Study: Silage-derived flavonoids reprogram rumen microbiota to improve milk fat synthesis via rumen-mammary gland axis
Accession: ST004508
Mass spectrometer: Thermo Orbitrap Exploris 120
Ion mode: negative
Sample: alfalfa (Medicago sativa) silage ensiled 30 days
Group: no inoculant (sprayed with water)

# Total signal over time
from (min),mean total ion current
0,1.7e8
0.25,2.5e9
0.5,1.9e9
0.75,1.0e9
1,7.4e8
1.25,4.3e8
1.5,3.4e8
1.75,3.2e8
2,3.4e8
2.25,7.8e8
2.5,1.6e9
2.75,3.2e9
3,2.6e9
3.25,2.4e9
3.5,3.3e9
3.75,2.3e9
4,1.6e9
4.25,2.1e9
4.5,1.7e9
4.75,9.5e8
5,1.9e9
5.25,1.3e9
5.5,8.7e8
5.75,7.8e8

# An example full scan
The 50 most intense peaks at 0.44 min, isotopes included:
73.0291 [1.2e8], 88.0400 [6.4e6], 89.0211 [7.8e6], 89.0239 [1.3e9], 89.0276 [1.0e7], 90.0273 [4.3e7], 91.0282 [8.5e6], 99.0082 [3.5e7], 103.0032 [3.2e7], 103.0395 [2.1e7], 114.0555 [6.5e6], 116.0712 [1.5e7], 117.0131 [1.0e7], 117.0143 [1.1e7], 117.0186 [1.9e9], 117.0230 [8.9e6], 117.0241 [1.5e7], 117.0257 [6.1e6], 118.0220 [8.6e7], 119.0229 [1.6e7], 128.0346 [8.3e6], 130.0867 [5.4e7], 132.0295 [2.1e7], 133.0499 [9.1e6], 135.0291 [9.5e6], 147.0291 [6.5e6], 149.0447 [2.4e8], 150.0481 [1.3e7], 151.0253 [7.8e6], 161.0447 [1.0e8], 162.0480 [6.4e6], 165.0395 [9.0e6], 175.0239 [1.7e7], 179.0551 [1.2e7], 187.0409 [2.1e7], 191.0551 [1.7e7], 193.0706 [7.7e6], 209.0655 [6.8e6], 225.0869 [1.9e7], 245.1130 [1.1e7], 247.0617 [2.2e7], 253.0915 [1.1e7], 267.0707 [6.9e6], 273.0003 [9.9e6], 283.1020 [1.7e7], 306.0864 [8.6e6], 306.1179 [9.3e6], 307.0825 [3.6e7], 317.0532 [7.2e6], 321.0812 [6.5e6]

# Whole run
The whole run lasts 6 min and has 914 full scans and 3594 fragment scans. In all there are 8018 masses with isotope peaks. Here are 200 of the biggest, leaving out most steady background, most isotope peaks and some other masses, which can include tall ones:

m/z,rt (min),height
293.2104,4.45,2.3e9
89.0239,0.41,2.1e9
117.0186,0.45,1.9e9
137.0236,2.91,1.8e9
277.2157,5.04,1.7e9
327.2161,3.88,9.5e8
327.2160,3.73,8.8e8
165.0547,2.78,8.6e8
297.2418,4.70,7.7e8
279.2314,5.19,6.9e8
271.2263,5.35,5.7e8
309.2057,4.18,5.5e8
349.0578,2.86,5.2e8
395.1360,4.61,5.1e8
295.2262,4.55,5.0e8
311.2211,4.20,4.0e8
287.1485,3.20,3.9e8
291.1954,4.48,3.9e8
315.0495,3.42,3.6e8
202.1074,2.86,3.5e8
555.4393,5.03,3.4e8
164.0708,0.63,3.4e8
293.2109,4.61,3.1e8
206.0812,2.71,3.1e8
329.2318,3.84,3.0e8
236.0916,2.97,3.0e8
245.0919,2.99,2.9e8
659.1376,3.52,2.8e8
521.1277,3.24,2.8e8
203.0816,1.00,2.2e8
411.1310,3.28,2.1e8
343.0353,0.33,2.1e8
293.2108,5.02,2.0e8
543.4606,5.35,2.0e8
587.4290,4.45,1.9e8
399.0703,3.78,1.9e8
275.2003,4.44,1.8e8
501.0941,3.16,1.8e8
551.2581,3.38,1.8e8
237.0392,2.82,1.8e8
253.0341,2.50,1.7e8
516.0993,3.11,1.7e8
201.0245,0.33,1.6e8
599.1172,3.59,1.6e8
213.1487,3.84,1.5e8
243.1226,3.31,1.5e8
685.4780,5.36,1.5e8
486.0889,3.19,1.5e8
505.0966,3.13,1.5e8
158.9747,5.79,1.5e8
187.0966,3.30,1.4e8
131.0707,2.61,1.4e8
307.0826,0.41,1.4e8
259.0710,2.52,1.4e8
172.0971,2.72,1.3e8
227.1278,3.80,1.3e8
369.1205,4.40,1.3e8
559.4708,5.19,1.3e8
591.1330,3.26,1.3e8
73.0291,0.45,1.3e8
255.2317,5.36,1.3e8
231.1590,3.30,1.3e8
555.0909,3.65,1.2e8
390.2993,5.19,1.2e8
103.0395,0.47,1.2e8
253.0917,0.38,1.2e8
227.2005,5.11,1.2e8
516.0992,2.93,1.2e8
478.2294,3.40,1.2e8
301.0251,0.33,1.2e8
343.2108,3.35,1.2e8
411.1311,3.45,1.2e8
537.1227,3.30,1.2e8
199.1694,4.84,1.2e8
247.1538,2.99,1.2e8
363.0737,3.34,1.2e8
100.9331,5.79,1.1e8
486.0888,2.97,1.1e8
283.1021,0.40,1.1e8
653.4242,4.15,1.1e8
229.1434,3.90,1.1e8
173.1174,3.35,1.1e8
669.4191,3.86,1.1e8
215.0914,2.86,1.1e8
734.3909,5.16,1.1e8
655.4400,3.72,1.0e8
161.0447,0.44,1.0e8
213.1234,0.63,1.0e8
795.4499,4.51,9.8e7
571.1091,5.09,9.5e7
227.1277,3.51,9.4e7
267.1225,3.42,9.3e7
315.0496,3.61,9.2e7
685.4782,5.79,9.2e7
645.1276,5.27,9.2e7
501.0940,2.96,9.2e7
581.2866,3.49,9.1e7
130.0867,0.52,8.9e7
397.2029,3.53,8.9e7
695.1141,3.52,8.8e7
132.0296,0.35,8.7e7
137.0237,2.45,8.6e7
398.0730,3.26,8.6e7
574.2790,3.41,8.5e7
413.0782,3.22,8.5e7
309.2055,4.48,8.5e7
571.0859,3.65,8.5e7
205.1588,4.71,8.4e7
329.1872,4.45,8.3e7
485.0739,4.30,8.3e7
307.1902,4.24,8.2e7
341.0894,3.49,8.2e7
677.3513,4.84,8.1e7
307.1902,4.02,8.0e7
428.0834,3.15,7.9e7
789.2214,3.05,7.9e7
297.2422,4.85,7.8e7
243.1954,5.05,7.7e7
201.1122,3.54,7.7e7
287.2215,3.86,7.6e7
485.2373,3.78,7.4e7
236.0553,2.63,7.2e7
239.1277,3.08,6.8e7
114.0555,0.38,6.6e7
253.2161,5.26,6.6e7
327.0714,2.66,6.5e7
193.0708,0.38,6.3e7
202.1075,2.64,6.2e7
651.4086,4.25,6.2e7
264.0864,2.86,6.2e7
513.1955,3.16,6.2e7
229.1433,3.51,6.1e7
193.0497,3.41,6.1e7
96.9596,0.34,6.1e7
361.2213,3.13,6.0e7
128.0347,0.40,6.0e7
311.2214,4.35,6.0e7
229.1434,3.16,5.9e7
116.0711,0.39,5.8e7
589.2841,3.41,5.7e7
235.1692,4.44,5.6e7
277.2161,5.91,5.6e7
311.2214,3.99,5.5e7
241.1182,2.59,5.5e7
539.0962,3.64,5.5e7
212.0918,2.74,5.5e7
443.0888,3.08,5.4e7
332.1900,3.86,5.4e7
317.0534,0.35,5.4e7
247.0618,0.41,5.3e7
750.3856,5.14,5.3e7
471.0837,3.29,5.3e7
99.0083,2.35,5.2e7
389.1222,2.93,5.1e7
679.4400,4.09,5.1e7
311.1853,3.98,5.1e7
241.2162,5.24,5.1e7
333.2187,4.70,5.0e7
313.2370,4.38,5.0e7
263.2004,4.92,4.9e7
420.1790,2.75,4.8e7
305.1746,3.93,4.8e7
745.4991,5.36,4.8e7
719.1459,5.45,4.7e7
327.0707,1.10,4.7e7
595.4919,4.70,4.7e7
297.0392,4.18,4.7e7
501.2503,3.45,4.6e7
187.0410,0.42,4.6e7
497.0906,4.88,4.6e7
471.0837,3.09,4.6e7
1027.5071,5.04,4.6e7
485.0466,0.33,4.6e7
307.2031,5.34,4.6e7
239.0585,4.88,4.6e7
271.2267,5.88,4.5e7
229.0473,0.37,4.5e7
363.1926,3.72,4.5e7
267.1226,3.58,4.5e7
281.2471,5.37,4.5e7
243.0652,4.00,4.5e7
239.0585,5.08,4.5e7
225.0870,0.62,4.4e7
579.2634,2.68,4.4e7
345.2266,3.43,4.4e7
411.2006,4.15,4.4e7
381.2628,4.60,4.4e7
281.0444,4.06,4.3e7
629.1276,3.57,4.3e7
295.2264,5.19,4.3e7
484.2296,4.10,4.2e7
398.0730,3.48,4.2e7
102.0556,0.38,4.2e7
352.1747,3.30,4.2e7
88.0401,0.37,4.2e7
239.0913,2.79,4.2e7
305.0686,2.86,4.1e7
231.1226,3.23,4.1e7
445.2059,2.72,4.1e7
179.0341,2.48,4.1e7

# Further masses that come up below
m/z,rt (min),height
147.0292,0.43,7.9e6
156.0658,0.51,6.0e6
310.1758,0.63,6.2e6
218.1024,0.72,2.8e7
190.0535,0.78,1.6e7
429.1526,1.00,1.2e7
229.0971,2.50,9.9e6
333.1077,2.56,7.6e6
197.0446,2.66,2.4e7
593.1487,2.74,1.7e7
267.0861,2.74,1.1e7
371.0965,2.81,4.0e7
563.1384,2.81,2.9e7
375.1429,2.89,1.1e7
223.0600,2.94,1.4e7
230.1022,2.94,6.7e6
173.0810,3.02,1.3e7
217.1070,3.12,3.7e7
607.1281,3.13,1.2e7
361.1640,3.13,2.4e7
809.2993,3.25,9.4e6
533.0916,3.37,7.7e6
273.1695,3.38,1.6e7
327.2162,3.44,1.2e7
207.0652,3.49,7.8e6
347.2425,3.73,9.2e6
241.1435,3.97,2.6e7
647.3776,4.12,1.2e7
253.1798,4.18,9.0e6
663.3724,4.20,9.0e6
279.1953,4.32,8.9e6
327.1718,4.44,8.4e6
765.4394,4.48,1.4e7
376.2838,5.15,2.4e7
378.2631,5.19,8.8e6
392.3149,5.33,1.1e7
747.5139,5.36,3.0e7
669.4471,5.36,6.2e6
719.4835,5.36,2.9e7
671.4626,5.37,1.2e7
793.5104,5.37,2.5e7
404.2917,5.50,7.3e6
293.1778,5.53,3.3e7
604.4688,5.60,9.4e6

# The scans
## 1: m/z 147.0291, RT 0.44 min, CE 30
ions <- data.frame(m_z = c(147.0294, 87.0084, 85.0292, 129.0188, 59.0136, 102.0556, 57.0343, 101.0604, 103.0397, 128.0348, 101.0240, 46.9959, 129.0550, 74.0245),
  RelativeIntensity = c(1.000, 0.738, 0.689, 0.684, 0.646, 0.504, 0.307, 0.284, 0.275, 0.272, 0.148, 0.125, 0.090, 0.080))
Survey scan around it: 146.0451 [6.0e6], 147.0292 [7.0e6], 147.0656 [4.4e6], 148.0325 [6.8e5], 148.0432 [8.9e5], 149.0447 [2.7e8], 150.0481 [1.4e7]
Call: Tentative: Citramalic acid (C5H8O5, [M-H]-), CC(O)(CC(=O)O)C(=O)O, or a close isomer. The spectrum does not separate it from 3-Hydroxyglutaric acid (O=C(O)CC(O)CC(=O)O). (Lipids and lipid-like molecules / Fatty Acyls).
Assigned peaks: 57.0343 C3H5O-; 59.0136 C2H3O2-; 85.0292 C4H5O2-; 87.0084 C3H3O3-; 101.0240 C4H5O3-; 103.0397 C4H7O3-; 129.0188 C5H5O4-; 147.0294 C5H7O5- (precursor)

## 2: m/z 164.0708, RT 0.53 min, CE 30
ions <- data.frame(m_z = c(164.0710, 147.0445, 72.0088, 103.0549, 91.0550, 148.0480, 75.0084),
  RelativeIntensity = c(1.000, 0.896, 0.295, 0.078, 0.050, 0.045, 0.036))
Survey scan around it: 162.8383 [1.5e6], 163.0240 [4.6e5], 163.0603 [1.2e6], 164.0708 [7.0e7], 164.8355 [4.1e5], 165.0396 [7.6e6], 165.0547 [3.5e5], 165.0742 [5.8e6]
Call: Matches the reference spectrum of Phenylalanine. Formula C9H11NO2, ion [M-H]-, structure NC(Cc1ccccc1)C(=O)O. (Organic acids and derivatives / Carboxylic acids and derivatives).
Assigned peaks: 72.0088 C2H2NO2-; 91.0550 C7H7- (piece *Cc1ccccc1); 147.0445 C9H7O2-; 164.0710 C9H10NO2- (precursor)

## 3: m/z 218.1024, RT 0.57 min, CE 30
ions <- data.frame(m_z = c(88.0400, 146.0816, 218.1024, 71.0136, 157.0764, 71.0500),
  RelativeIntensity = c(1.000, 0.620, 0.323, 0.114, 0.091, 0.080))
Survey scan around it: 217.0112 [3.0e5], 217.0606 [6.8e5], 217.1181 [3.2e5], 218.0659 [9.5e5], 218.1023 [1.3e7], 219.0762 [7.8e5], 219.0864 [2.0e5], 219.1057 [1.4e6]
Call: Putatively pantothenic acid (C9H17NO5, [M-H]-): CC(C)(CO)C(O)C(=O)NCCC(=O)O. Belongs to Organic oxygen compounds > Organooxygen compounds.
Assigned peaks: 71.0136 C3H3O2-; 71.0500 C4H7O- (piece *C(C)(C)CO); 88.0400 C3H6NO2-; 146.0816 C6H12NO3- (piece *NC(=O)C(O)C(C)(C)CO); 218.1024 C9H16NO5- (precursor)

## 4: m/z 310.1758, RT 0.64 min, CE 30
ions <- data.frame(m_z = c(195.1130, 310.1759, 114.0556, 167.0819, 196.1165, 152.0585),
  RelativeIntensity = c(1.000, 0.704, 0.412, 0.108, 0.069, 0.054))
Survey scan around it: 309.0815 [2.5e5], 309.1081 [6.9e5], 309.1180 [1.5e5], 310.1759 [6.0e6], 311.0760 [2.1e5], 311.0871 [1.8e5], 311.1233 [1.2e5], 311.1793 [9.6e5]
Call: Formula C15H25N3O4, ion [M-H]-. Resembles Val-pro-pro (CC(C)C(N)C(=O)N1CCCC1C(=O)N1CCCC1C(=O)O) but not peak for peak; possibly an isomer. Class: Organic Polymers / Polypeptides.
Assigned peaks: 114.0556 C5H8NO2-; 167.0819 C8H11N2O2-; 195.1130 C10H15N2O2-; 310.1759 C15H24N3O4- (precursor)

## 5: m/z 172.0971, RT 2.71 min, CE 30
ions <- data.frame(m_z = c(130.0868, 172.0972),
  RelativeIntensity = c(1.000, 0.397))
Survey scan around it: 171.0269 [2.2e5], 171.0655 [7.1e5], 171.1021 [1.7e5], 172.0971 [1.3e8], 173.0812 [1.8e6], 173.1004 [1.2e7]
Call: Tentatively N-acetyl-l-leucine, CC(=O)NC(CC(C)C)C(=O)O or a related isomer (C8H15NO3, [M-H]-). (p = 0.52). Likely class: Carboxylic acids and derivatives.
Assigned peaks: 130.0868 C6H12NO2-; 172.0972 C8H14NO3- (precursor)

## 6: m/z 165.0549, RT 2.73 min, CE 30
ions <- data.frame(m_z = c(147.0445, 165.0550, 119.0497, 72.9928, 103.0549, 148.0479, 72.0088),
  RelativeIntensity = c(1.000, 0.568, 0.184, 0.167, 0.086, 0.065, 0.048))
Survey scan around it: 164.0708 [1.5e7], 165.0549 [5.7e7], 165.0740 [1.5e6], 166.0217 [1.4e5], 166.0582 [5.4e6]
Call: Neutral formula C9H10O3 ([M-H]-); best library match 3-phenyllactic acid, SMILES O=C(O)C(O)Cc1ccccc1. The spectrum does not separate it from Tropic acid (O=C(O)C(CO)c1ccccc1). (Phenylpropanoids and polyketides > Phenylpropanoic acids).
Assigned peaks: 72.9928 C2HO3-; 103.0549 C8H7-; 119.0497 C8H7O-; 147.0445 C9H7O2-; 165.0550 C9H9O3- (precursor)

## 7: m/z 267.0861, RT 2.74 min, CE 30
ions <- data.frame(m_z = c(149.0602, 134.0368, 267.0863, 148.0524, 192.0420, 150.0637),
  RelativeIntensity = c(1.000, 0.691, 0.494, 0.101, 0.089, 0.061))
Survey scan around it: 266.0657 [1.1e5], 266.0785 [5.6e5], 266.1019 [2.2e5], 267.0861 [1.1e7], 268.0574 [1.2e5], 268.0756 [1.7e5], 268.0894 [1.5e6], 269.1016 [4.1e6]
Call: Tentatively COc1cc(C=CC(=O)O)ccc1OCC(O)CO (C13H16O6, [M-H]-). (p = 0.68). Likely class: Cinnamic acids and derivatives.
Candidates for C13H16O6 [M-H]-, with the chance of each: 68% COc1cc(C=CC(=O)O)ccc1OCC(O)CO; 3% 1-feruloyl-glycerol, COc1cc(C=CC(=O)OCC(O)CO)ccc1O; 29% none of these
Assigned peaks: 134.0368 C8H6O2-•; 148.0524 C9H8O2-•; 149.0602 C9H9O2-; 267.0863 C13H15O6- (precursor)

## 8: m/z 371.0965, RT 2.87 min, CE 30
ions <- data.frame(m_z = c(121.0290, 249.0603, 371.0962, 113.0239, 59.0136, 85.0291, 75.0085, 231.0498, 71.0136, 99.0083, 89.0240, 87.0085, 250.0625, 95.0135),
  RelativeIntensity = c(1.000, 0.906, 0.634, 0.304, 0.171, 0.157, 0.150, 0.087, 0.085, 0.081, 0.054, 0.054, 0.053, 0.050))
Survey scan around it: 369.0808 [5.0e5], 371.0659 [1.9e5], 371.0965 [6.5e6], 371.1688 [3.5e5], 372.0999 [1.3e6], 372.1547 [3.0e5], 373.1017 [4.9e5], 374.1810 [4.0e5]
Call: Neutral formula C16H20O10 ([M-H]-); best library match 6-(3-benzoyloxy-2-hydroxypropoxy)-3,4,5-trihydroxyoxane-2-carboxylic acid, SMILES O=C(OCC(O)COC1OC(C(=O)O)C(O)C(O)C1O)c1ccccc1. Stereochemistry is not determined. (Organic oxygen compounds > Organooxygen compounds).
Assigned peaks: 59.0136 C2H3O2-; 71.0136 C3H3O2-; 75.0085 C2H3O3-; 85.0291 C4H5O2-; 87.0085 C3H3O3-; 89.0240 C3H5O3-; 95.0135 C5H3O2-; 99.0083 C4H3O3-; 113.0239 C5H5O3-; 121.0290 C7H5O2-; 231.0498 C9H11O7-; 249.0603 C9H13O8-; 371.0962 C16H19O10- (precursor)

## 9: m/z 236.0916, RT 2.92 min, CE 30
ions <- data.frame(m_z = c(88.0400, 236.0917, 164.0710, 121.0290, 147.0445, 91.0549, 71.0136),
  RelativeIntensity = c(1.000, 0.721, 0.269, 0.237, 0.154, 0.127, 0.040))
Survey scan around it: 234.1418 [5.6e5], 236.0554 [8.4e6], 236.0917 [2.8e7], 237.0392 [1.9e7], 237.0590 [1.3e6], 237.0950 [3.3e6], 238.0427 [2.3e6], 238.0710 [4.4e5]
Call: N-lactoyl-phenylalanine, C12H15NO4, [M-H]-, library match (level 2). SMILES CC(O)C(=O)NC(Cc1ccccc1)C(=O)O. (Organic acids and derivatives / Carboxylic acids and derivatives).
Assigned peaks: 71.0136 C3H3O2-; 88.0400 C3H6NO2-; 91.0549 C7H7- (piece *Cc1ccccc1); 147.0445 C9H7O2- (piece *C(Cc1ccccc1)C(=O)O); 164.0710 C9H10NO2- (piece *NC(Cc1ccccc1)C(=O)O); 236.0917 C12H14NO4- (precursor)

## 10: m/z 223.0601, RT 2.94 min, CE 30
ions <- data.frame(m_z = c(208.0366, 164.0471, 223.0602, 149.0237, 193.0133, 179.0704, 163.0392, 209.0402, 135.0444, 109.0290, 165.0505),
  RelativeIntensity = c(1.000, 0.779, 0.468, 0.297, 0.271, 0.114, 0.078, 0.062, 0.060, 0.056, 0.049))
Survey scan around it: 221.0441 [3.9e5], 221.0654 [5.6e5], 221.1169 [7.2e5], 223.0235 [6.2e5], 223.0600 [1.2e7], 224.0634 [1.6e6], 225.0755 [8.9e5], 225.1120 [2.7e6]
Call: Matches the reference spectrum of Sinapic acid. Formula C11H12O5, ion [M-H]-, structure COc1cc(C=CC(=O)O)cc(OC)c1O. Class: Phenylpropanoids and polyketides / Cinnamic acids and derivatives.
Assigned peaks: 109.0290 C6H5O2-; 135.0444 C8H7O2-; 149.0237 C8H5O3-; 163.0392 C9H7O3- coumarate; 164.0471 C9H8O3-•; 179.0704 C10H11O3-; 193.0133 C9H5O5-; 208.0366 C10H8O5-•; 223.0602 C11H11O5- (precursor)

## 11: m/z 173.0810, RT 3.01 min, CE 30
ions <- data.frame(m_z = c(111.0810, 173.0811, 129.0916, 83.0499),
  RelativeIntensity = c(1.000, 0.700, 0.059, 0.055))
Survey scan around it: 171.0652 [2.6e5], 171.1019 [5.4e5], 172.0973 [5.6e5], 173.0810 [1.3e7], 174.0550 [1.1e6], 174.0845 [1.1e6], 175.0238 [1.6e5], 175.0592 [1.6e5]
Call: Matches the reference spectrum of Suberic acid. Formula C8H14O4, ion [M-H]-, structure O=C(O)CCCCCCC(=O)O. Class: Lipids and lipid-like molecules > Fatty Acyls.
Assigned peaks: 83.0499 C5H7O-; 111.0810 C7H11O-; 129.0916 C7H13O2-; 173.0811 C8H13O4- (precursor)

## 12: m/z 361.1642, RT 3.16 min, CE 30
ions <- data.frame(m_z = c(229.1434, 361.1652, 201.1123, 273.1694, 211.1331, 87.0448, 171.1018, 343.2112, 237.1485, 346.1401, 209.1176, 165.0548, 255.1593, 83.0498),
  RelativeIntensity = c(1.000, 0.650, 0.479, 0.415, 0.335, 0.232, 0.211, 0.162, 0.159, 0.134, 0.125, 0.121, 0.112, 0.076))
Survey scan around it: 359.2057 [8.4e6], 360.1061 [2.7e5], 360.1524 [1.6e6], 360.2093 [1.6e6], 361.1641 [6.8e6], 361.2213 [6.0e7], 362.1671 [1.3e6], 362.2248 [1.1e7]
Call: [M-H]- of C20H26O6: Secoisolariciresinol, COc1cc(CC(CO)C(CO)Cc2ccc(O)c(OC)c2)ccc1O, or an isomer much like it. (p = 0.95).
Candidates for C20H26O6 [M-H]-, with the chance of each: 26% Secoisolariciresinol, COc1cc(CC(CO)C(CO)Cc2ccc(O)c(OC)c2)ccc1O; 74% none of these
Assigned peaks: 83.0498 C5H7O-; 87.0448 C4H7O2-; 165.0548 C9H9O3-; 171.1018 C9H15O3-; 201.1123 C10H17O4-; 209.1176 C12H17O3-; 211.1331 C12H19O3-; 229.1434 C12H21O4-; 237.1485 C14H21O3-; 346.1401 C19H22O6-•; 361.1652 C20H25O6- (precursor)

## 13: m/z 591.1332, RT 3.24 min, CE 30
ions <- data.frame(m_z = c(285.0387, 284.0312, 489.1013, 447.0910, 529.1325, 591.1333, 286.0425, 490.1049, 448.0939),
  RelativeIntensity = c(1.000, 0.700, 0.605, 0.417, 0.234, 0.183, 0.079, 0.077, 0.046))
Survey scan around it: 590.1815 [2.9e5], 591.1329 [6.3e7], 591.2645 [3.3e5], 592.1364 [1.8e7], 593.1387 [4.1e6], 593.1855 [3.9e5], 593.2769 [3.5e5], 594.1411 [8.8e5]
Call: Level 2: C27H28O15 | [M-H]- | CC(O)(CC(=O)O)CC(=O)OCC1OC(Oc2c(-c3ccc(O)cc3)oc3cc(O)cc(O)c3c2=O)C(O)C(O)C1O Regioisomers cannot be ruled out by MS2. Belongs to Lipids and lipid-like molecules / Saccharolipids.
Assigned peaks: 284.0312 C15H8O6-•; 285.0387 C15H9O6-; 447.0910 C21H19O11-; 489.1013 C23H21O12-; 529.1325 C26H25O12-; 591.1333 C27H27O15- (precursor)

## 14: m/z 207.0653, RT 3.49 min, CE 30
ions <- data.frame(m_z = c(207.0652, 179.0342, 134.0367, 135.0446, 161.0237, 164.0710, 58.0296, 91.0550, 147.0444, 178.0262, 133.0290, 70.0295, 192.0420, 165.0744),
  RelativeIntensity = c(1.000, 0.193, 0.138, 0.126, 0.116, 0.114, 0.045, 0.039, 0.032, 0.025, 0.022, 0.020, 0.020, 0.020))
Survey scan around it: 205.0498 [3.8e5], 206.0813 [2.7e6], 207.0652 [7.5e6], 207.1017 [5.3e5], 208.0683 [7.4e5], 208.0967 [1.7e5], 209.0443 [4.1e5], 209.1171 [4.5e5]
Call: [M-H]- of C11H12O4. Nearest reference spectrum Ethyl caffeate, C(=CC(=O)OCC)c1ccc(O)c(O)c1; the fit is partial, so an isomer is as likely. (Phenylpropanoids and polyketides / Cinnamic acids and derivatives).
Assigned peaks: 133.0290 C8H5O2-; 134.0367 C8H6O2-•; 135.0446 C8H7O2-; 161.0237 C9H5O3-; 178.0262 C9H6O4-•; 179.0342 C9H7O4-; 207.0652 C11H11O4- (precursor)

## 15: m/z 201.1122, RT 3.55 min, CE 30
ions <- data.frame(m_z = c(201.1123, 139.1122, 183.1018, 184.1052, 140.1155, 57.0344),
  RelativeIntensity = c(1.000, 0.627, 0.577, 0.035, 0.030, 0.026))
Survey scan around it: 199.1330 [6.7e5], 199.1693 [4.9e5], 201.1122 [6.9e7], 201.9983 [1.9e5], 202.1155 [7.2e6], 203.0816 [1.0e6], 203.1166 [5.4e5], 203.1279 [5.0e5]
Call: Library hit: Sebacic acid; C10H18O4; [M-H]-; C(CCCCCC(=O)O)CCC(=O)O. Belongs to Lipids and lipid-like molecules > Fatty Acyls.
Assigned peaks: 57.0344 C3H5O-; 139.1122 C9H15O-; 183.1018 C10H15O3-; 201.1123 C10H17O4- (precursor)

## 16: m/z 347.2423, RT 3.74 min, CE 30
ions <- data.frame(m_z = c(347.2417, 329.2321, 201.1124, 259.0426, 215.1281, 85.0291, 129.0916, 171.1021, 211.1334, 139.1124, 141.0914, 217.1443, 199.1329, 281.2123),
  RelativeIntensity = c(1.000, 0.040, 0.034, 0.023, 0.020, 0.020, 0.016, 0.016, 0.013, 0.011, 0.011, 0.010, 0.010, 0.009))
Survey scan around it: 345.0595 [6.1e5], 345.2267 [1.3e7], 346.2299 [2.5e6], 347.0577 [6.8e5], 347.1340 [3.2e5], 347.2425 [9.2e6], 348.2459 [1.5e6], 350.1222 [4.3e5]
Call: Tentatively 9,10,12,13-Tetrahydroxyoctadecanoic acid, CCCCCC(O)C(O)CC(O)C(O)CCCCCCCC(=O)O or a related isomer (C18H36O6, [M-H]-). (p = 0.51). Likely class: Fatty Acyls.
Candidates for C18H36O6 [M-H]-, with the chance of each: 32% 9,10,12,13-Tetrahydroxyoctadecanoic acid, CCCCCC(O)C(O)CC(O)C(O)CCCCCCCC(=O)O; 68% none of these
Assigned peaks: 85.0291 C4H5O2-; 129.0916 C7H13O2-; 139.1124 C9H15O-; 141.0914 C8H13O2-; 171.1021 C9H15O3-; 199.1329 C11H19O3-; 201.1124 C10H17O4-; 215.1281 C11H19O4-; 217.1443 C11H21O4-; 329.2321 C18H33O5-; 347.2417 C18H35O6- (precursor)

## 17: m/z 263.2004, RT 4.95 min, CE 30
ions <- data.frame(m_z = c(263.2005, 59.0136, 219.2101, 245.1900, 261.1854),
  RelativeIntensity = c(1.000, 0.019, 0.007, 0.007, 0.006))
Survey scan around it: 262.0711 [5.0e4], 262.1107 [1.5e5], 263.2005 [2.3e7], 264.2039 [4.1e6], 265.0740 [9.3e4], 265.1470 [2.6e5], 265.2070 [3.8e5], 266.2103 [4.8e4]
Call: Tentatively the lipid FA 17:3 (C17H28O2, [M-H]-). (p = 0.59).
Assigned peaks: 59.0136 C2H3O2-; 219.2101 C16H27-; 245.1900 C17H25O-; 263.2005 C17H27O2- (precursor)

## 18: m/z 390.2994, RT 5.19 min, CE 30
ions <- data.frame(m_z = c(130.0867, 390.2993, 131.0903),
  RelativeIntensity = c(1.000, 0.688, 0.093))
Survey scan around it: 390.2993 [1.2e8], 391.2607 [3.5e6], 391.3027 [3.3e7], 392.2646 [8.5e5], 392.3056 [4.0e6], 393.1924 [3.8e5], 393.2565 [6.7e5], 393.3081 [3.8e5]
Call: Tentatively the lipid FA 18:3 amide of leucine (C24H41NO3, [M-H]-). (p = 0.51).
Assigned peaks: 130.0867 C6H12NO2-; 390.2993 C24H40NO3- (precursor)

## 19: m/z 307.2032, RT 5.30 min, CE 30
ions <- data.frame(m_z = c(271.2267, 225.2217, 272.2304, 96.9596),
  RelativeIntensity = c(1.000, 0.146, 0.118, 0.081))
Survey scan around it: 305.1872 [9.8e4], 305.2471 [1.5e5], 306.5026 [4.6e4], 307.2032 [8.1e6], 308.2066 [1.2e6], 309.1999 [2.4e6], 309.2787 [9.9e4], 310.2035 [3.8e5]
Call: Tentatively hydroxyhexadecanoate, CCCCCCCCCCCCCCC(O)C(=O)O or a related isomer (C16H32O3, [M+Cl]-). (p = 0.56). Likely class: Fatty Acyls.
Candidates for C16H32O3 [M+Cl]-, with the chance of each: 28% hydroxyhexadecanoate, CCCCCCCCCCCCCCC(O)C(=O)O; 9% 7-hydroxyhexadecanoic acid, CCCCCCCCCC(O)CCCCCC(=O)O; 9% 16-hydroxypalmitic acid, O=C(O)CCCCCCCCCCCCCCCO; 54% none of these
Assigned peaks: 225.2217 C15H29O-; 271.2267 C16H31O3-

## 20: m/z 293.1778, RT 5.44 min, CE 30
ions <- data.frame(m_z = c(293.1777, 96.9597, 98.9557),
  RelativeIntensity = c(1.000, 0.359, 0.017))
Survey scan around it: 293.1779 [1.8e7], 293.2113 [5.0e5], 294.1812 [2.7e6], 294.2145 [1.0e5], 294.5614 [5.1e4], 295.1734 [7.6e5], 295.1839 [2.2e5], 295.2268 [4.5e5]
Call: Tentatively sodium-tetradecyl-sulfate, CCCCC(CC)CCC(CC(C)C)OS(=O)(=O)O or a related isomer (C14H30O4S, [M-H]-). (p = 0.50). Likely class: Organic sulfuric acids and derivatives. A better scan would help confirm this.
Candidates for C14H30O4S [M-H]-, with the chance of each: 38% sodium-tetradecyl-sulfate, CCCCC(CC)CCC(CC(C)C)OS(=O)(=O)O; 6% Myristyl sulfate, CCCCCCCCCCCCCCOS(=O)(=O)O; 56% none of these
Assigned peaks: 96.9597 HO4S-; 293.1777 C14H29O4S- (precursor)

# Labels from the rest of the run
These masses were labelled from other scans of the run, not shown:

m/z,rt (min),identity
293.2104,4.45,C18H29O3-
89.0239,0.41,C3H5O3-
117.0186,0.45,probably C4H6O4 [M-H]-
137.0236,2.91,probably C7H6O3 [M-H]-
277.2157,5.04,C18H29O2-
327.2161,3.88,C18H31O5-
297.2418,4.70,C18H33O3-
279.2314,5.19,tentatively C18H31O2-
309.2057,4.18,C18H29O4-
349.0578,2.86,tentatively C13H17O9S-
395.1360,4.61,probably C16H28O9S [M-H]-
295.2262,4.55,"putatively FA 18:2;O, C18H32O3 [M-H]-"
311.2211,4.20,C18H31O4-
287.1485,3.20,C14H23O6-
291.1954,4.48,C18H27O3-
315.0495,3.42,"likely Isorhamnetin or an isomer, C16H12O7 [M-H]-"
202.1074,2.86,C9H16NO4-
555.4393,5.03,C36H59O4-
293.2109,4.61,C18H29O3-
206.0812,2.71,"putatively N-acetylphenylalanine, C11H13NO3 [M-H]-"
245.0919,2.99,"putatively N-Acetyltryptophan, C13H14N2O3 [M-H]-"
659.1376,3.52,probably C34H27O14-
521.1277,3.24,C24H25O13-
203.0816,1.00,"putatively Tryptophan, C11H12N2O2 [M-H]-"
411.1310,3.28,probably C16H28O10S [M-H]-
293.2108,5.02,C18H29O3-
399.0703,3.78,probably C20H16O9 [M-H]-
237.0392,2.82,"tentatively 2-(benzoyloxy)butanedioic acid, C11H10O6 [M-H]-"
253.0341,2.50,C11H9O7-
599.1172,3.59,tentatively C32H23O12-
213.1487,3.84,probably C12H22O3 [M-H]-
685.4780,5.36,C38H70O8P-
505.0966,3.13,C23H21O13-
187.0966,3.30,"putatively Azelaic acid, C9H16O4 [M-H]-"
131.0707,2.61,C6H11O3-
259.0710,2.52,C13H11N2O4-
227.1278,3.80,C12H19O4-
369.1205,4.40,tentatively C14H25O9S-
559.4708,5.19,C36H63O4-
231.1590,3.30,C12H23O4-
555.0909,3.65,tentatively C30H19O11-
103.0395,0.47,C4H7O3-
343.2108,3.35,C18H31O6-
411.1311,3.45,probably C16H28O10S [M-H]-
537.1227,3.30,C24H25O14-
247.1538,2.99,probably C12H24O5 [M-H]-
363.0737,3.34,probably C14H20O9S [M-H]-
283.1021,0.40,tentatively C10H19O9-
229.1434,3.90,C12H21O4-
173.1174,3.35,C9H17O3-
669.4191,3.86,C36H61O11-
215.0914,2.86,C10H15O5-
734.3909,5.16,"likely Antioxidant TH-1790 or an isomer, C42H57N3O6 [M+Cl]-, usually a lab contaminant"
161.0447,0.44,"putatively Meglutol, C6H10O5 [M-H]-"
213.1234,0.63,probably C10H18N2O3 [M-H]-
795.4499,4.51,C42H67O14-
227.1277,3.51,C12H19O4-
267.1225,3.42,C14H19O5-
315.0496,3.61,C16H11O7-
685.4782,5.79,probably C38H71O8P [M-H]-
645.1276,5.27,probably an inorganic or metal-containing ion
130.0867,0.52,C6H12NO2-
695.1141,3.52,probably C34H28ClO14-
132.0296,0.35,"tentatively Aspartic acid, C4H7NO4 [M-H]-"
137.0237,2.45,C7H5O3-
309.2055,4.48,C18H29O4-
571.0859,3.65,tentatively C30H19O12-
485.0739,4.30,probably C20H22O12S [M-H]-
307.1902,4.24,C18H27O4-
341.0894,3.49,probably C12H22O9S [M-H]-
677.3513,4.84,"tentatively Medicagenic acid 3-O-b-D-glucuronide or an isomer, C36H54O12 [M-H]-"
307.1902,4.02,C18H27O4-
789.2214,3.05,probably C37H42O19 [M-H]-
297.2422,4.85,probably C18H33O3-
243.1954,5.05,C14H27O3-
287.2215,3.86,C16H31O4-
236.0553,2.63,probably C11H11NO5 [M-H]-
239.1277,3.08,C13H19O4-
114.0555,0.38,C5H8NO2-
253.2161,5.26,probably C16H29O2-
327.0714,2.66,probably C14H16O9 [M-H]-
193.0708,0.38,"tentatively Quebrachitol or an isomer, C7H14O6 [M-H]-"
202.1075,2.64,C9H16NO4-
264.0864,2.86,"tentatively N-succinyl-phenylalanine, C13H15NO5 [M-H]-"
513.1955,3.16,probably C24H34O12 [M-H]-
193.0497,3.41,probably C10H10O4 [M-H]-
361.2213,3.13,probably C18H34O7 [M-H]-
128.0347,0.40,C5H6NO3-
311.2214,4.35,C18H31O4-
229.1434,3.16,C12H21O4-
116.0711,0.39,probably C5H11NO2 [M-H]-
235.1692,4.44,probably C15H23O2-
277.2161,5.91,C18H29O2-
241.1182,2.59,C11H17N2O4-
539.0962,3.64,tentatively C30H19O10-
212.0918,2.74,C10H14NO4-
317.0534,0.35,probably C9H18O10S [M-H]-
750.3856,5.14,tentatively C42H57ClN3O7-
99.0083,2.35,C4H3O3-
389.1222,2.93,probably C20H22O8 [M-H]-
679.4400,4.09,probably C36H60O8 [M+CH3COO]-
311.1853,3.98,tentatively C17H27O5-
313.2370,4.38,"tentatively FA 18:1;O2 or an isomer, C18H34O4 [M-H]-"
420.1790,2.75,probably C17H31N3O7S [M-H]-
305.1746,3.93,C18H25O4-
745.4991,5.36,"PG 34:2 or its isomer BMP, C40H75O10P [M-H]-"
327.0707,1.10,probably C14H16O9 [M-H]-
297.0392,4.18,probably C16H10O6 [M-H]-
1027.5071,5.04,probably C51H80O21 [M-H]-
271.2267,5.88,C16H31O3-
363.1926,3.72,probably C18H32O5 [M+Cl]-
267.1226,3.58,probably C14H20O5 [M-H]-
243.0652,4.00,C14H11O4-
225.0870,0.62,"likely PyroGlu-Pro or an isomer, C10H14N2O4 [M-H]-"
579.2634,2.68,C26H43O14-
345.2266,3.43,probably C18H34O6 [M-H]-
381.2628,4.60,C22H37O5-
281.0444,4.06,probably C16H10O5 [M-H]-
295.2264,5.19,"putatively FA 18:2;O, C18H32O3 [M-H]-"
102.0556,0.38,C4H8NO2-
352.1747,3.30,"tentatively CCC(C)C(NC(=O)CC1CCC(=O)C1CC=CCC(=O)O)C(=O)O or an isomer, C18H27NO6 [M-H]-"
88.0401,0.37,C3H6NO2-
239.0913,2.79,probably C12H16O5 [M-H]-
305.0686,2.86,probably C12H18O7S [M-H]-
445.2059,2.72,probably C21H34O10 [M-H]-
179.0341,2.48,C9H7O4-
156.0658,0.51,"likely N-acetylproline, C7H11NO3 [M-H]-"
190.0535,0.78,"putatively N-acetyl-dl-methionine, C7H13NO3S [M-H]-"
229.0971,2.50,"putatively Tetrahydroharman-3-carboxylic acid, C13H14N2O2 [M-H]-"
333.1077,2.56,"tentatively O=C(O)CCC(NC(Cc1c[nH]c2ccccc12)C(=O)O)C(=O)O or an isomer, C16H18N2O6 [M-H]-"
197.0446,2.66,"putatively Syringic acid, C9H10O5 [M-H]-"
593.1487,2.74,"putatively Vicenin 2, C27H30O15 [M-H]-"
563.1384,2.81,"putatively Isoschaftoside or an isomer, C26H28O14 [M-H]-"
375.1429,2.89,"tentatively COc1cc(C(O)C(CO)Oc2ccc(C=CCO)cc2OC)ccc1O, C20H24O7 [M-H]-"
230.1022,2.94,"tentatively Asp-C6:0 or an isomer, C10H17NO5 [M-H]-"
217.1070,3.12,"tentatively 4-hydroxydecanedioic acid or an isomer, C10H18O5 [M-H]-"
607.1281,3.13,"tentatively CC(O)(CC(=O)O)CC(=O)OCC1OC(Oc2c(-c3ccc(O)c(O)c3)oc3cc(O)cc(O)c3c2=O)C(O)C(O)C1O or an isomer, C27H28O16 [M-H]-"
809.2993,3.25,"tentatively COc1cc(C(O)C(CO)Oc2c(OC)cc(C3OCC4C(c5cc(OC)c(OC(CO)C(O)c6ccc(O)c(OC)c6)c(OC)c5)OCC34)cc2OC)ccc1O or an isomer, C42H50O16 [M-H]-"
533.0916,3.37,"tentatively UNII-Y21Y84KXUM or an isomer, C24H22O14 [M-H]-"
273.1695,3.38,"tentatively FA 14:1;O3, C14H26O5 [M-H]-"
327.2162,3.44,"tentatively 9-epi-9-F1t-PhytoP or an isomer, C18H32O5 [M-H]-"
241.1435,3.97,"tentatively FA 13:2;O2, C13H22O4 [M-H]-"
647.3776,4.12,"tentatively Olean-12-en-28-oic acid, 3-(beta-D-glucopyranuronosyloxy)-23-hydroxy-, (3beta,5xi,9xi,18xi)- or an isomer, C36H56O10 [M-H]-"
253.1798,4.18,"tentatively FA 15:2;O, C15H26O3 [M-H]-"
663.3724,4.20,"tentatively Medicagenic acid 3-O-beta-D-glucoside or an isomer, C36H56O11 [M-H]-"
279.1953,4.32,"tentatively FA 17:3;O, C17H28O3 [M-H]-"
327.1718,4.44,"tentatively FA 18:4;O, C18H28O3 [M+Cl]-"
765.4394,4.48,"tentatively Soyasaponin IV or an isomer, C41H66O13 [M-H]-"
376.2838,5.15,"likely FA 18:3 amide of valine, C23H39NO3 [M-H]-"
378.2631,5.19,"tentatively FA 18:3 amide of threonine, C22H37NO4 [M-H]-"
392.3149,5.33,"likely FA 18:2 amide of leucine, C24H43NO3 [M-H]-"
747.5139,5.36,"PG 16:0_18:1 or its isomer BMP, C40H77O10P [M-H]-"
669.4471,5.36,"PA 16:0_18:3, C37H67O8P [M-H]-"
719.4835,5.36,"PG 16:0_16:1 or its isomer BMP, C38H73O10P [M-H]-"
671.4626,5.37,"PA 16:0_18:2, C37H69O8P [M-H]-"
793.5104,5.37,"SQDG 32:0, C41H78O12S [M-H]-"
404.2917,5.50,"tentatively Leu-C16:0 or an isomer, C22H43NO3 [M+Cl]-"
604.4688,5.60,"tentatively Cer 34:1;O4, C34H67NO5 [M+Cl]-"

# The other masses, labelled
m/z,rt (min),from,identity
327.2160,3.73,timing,probably [M-H]- of the molecule that gives 363.1926 (C18H32O5)
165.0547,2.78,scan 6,"putatively 3-phenyllactic acid or an isomer, C9H10O3 [M-H]-"
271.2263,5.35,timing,probably [M-H]- of the molecule that gives 307.2031 (tentatively hydroxyhexadecanoate or an isomer)
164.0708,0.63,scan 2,"putatively Phenylalanine, C9H11NO2 [M-H]-"
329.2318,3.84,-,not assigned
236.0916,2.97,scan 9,"putatively N-lactoyl-phenylalanine, C12H15NO4 [M-H]-"
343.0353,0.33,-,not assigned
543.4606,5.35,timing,probably [2M-H]- of the molecule that gives 307.2031 (tentatively hydroxyhexadecanoate or an isomer)
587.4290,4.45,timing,probably [2M-H]- of the molecule that gives 293.2104 (C18H30O3)
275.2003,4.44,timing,probably [M-H-H2O]- of the molecule that gives 293.2104 (C18H30O3)
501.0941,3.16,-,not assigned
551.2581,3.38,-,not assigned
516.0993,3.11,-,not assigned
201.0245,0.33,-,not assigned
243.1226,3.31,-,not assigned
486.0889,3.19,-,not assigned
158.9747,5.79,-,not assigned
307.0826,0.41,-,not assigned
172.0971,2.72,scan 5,"tentatively N-acetyl-l-leucine or an isomer, C8H15NO3 [M-H]-"
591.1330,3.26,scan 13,"putatively CC(O)(CC(=O)O)CC(=O)OCC1OC(Oc2c(-c3ccc(O)cc3)oc3cc(O)cc(O)c3c2=O)C(O)C(O)C1O or an isomer, C27H28O15 [M-H]-"
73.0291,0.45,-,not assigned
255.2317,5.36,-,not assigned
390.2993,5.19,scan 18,"tentatively FA 18:3 amide of leucine, C24H41NO3 [M-H]-"
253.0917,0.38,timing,probably [M+CH3COO]- of the molecule that gives 193.0708 (tentatively Quebrachitol or an isomer)
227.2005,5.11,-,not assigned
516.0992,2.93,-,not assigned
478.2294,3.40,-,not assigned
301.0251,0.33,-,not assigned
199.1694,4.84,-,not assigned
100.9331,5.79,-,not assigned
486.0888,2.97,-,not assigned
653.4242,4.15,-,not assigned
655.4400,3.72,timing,probably [2M-H]- of the molecule that gives 363.1926 (C18H32O5)
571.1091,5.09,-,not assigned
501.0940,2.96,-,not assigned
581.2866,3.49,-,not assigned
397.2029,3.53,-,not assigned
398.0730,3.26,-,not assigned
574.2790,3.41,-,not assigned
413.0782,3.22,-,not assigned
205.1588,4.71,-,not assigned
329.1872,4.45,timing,probably [M+Cl]- of the molecule that gives 293.2104 (C18H30O3)
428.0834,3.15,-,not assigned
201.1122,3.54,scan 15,"putatively Sebacic acid, C10H18O4 [M-H]-"
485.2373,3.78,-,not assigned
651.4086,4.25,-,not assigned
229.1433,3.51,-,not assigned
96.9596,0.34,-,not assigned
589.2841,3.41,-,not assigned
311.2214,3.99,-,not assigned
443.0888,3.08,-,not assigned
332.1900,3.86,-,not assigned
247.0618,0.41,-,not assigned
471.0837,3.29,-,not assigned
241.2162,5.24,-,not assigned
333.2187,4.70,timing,probably [M+Cl]- of the molecule that gives 297.2418 (C18H34O3)
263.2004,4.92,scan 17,"tentatively FA 17:3, C17H28O2 [M-H]-"
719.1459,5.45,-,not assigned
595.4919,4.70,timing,probably [2M-H]- of the molecule that gives 297.2418 (C18H34O3)
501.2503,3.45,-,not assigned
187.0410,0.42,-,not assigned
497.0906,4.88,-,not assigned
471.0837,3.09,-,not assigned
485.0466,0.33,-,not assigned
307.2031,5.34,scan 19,"tentatively hydroxyhexadecanoate or an isomer, C16H32O3 [M+Cl]-"
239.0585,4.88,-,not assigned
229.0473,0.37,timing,probably [M+Cl]- of the molecule that gives 193.0708 (tentatively Quebrachitol or an isomer)
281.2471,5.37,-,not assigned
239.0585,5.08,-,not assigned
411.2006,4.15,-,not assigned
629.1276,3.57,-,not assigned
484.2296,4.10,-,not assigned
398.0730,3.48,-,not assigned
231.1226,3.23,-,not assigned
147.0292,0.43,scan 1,"tentatively Citramalic acid or an isomer, C5H8O5 [M-H]-"
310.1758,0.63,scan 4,"tentatively Val-pro-pro or an isomer, C15H25N3O4 [M-H]-"
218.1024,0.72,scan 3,"putatively pantothenic acid, C9H17NO5 [M-H]-"
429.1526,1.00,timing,probably [2M+Na-2H]- of the molecule that gives 203.0816 (putatively Tryptophan)
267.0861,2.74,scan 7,"tentatively COc1cc(C=CC(=O)O)ccc1OCC(O)CO, C13H16O6 [M-H]-"
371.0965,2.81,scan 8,"putatively 6-(3-benzoyloxy-2-hydroxypropoxy)-3,4,5-trihydroxyoxane-2-carboxylic acid or an isomer, C16H20O10 [M-H]-"
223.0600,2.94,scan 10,"putatively Sinapic acid, C11H12O5 [M-H]-"
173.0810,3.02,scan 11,"putatively Suberic acid, C8H14O4 [M-H]-"
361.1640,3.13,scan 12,"Secoisolariciresinol or an isomer, C20H26O6 [M-H]-"
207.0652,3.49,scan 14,"tentatively Ethyl caffeate or an isomer, C11H12O4 [M-H]-"
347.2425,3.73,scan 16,"tentatively 9,10,12,13-Tetrahydroxyoctadecanoic acid or an isomer, C18H36O6 [M-H]-"
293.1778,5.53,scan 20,"tentatively sodium-tetradecyl-sulfate or an isomer, C14H30O4S [M-H]-, usually a lab contaminant"

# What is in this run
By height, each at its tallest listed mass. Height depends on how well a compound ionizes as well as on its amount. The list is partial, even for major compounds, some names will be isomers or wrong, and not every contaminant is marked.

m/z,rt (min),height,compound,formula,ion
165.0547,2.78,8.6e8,putatively 3-phenyllactic acid or an isomer,C9H10O3,[M-H]-
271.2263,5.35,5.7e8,tentatively hydroxyhexadecanoate or an isomer,C16H32O3,probably [M-H]-
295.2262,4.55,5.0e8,putatively FA 18:2;O,C18H32O3,[M-H]-
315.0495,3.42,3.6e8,likely Isorhamnetin or an isomer,C16H12O7,[M-H]-
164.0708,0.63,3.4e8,putatively Phenylalanine,C9H11NO2,[M-H]-
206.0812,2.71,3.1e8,putatively N-acetylphenylalanine,C11H13NO3,[M-H]-
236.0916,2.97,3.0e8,putatively N-lactoyl-phenylalanine,C12H15NO4,[M-H]-
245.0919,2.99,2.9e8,putatively N-Acetyltryptophan,C13H14N2O3,[M-H]-
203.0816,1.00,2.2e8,putatively Tryptophan,C11H12N2O2,[M-H]-
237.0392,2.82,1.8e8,tentatively 2-(benzoyloxy)butanedioic acid,C11H10O6,[M-H]-
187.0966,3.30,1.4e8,putatively Azelaic acid,C9H16O4,[M-H]-
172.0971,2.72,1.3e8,tentatively N-acetyl-l-leucine or an isomer,C8H15NO3,[M-H]-
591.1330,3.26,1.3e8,putatively CC(O)(CC(=O)O)CC(=O)OCC1OC(Oc2c(-c3ccc(O)cc3)oc3cc(O)cc(O)c3c2=O)C(O)C(O)C1O or an isomer,C27H28O15,[M-H]-
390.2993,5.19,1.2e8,tentatively FA 18:3 amide of leucine,C24H41NO3,[M-H]-
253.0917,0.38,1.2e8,tentatively Quebrachitol or an isomer,C7H14O6,probably [M+CH3COO]-
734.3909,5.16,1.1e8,"likely Antioxidant TH-1790 or an isomer, usually a lab contaminant",C42H57N3O6,[M+Cl]-
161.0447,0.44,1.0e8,putatively Meglutol,C6H10O5,[M-H]-
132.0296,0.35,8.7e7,tentatively Aspartic acid,C4H7NO4,[M-H]-
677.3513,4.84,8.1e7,tentatively Medicagenic acid 3-O-b-D-glucuronide or an isomer,C36H54O12,[M-H]-
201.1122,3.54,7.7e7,putatively Sebacic acid,C10H18O4,[M-H]-
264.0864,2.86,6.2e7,tentatively N-succinyl-phenylalanine,C13H15NO5,[M-H]-
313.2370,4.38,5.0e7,tentatively FA 18:1;O2 or an isomer,C18H34O4,[M-H]-
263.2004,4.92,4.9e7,tentatively FA 17:3,C17H28O2,[M-H]-
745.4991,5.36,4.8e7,PG 34:2 or its isomer BMP,C40H75O10P,[M-H]-
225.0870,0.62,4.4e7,likely PyroGlu-Pro or an isomer,C10H14N2O4,[M-H]-
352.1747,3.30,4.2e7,tentatively CCC(C)C(NC(=O)CC1CCC(=O)C1CC=CCC(=O)O)C(=O)O or an isomer,C18H27NO6,[M-H]-
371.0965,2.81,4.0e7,"putatively 6-(3-benzoyloxy-2-hydroxypropoxy)-3,4,5-trihydroxyoxane-2-carboxylic acid or an isomer",C16H20O10,[M-H]-
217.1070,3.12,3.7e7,tentatively 4-hydroxydecanedioic acid or an isomer,C10H18O5,[M-H]-
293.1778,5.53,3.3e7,"tentatively sodium-tetradecyl-sulfate or an isomer, usually a lab contaminant",C14H30O4S,[M-H]-
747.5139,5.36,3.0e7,PG 16:0_18:1 or its isomer BMP,C40H77O10P,[M-H]-
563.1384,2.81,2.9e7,putatively Isoschaftoside or an isomer,C26H28O14,[M-H]-
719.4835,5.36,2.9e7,PG 16:0_16:1 or its isomer BMP,C38H73O10P,[M-H]-
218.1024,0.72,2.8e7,putatively pantothenic acid,C9H17NO5,[M-H]-
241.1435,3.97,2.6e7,tentatively FA 13:2;O2,C13H22O4,[M-H]-
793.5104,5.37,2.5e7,SQDG 32:0,C41H78O12S,[M-H]-
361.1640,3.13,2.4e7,Secoisolariciresinol or an isomer,C20H26O6,[M-H]-
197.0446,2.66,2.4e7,putatively Syringic acid,C9H10O5,[M-H]-
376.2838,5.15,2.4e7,likely FA 18:3 amide of valine,C23H39NO3,[M-H]-
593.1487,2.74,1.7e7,putatively Vicenin 2,C27H30O15,[M-H]-
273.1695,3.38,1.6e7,tentatively FA 14:1;O3,C14H26O5,[M-H]-
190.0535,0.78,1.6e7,putatively N-acetyl-dl-methionine,C7H13NO3S,[M-H]-
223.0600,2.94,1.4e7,putatively Sinapic acid,C11H12O5,[M-H]-
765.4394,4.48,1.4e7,tentatively Soyasaponin IV or an isomer,C41H66O13,[M-H]-
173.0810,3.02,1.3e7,putatively Suberic acid,C8H14O4,[M-H]-
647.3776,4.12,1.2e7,"tentatively Olean-12-en-28-oic acid, 3-(beta-D-glucopyranuronosyloxy)-23-hydroxy-, (3beta,5xi,9xi,18xi)- or an isomer",C36H56O10,[M-H]-
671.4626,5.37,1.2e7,PA 16:0_18:2,C37H69O8P,[M-H]-
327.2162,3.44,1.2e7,tentatively 9-epi-9-F1t-PhytoP or an isomer,C18H32O5,[M-H]-
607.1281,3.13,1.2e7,tentatively CC(O)(CC(=O)O)CC(=O)OCC1OC(Oc2c(-c3ccc(O)c(O)c3)oc3cc(O)cc(O)c3c2=O)C(O)C(O)C1O or an isomer,C27H28O16,[M-H]-
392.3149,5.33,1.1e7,likely FA 18:2 amide of leucine,C24H43NO3,[M-H]-
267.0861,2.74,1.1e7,tentatively COc1cc(C=CC(=O)O)ccc1OCC(O)CO,C13H16O6,[M-H]-
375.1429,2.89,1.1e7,tentatively COc1cc(C(O)C(CO)Oc2ccc(C=CCO)cc2OC)ccc1O,C20H24O7,[M-H]-
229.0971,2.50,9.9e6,putatively Tetrahydroharman-3-carboxylic acid,C13H14N2O2,[M-H]-
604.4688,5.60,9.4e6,tentatively Cer 34:1;O4,C34H67NO5,[M+Cl]-
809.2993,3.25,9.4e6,tentatively COc1cc(C(O)C(CO)Oc2c(OC)cc(C3OCC4C(c5cc(OC)c(OC(CO)C(O)c6ccc(O)c(OC)c6)c(OC)c5)OCC34)cc2OC)ccc1O or an isomer,C42H50O16,[M-H]-
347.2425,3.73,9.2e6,"tentatively 9,10,12,13-Tetrahydroxyoctadecanoic acid or an isomer",C18H36O6,[M-H]-
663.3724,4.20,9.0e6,tentatively Medicagenic acid 3-O-beta-D-glucoside or an isomer,C36H56O11,[M-H]-
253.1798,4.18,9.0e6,tentatively FA 15:2;O,C15H26O3,[M-H]-
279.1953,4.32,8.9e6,tentatively FA 17:3;O,C17H28O3,[M-H]-
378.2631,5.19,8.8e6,tentatively FA 18:3 amide of threonine,C22H37NO4,[M-H]-
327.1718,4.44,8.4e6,tentatively FA 18:4;O,C18H28O3,[M+Cl]-
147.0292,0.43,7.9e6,tentatively Citramalic acid or an isomer,C5H8O5,[M-H]-
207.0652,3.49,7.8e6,tentatively Ethyl caffeate or an isomer,C11H12O4,[M-H]-
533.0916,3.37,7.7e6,tentatively UNII-Y21Y84KXUM or an isomer,C24H22O14,[M-H]-
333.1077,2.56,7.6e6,tentatively O=C(O)CCC(NC(Cc1c[nH]c2ccccc12)C(=O)O)C(=O)O or an isomer,C16H18N2O6,[M-H]-
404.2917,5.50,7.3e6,tentatively Leu-C16:0 or an isomer,C22H43NO3,[M+Cl]-
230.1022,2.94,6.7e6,tentatively Asp-C6:0 or an isomer,C10H17NO5,[M-H]-
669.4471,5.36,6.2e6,PA 16:0_18:3,C37H67O8P,[M-H]-
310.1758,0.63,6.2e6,tentatively Val-pro-pro or an isomer,C15H25N3O4,[M-H]-
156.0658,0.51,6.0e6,likely N-acetylproline,C7H11NO3,[M-H]-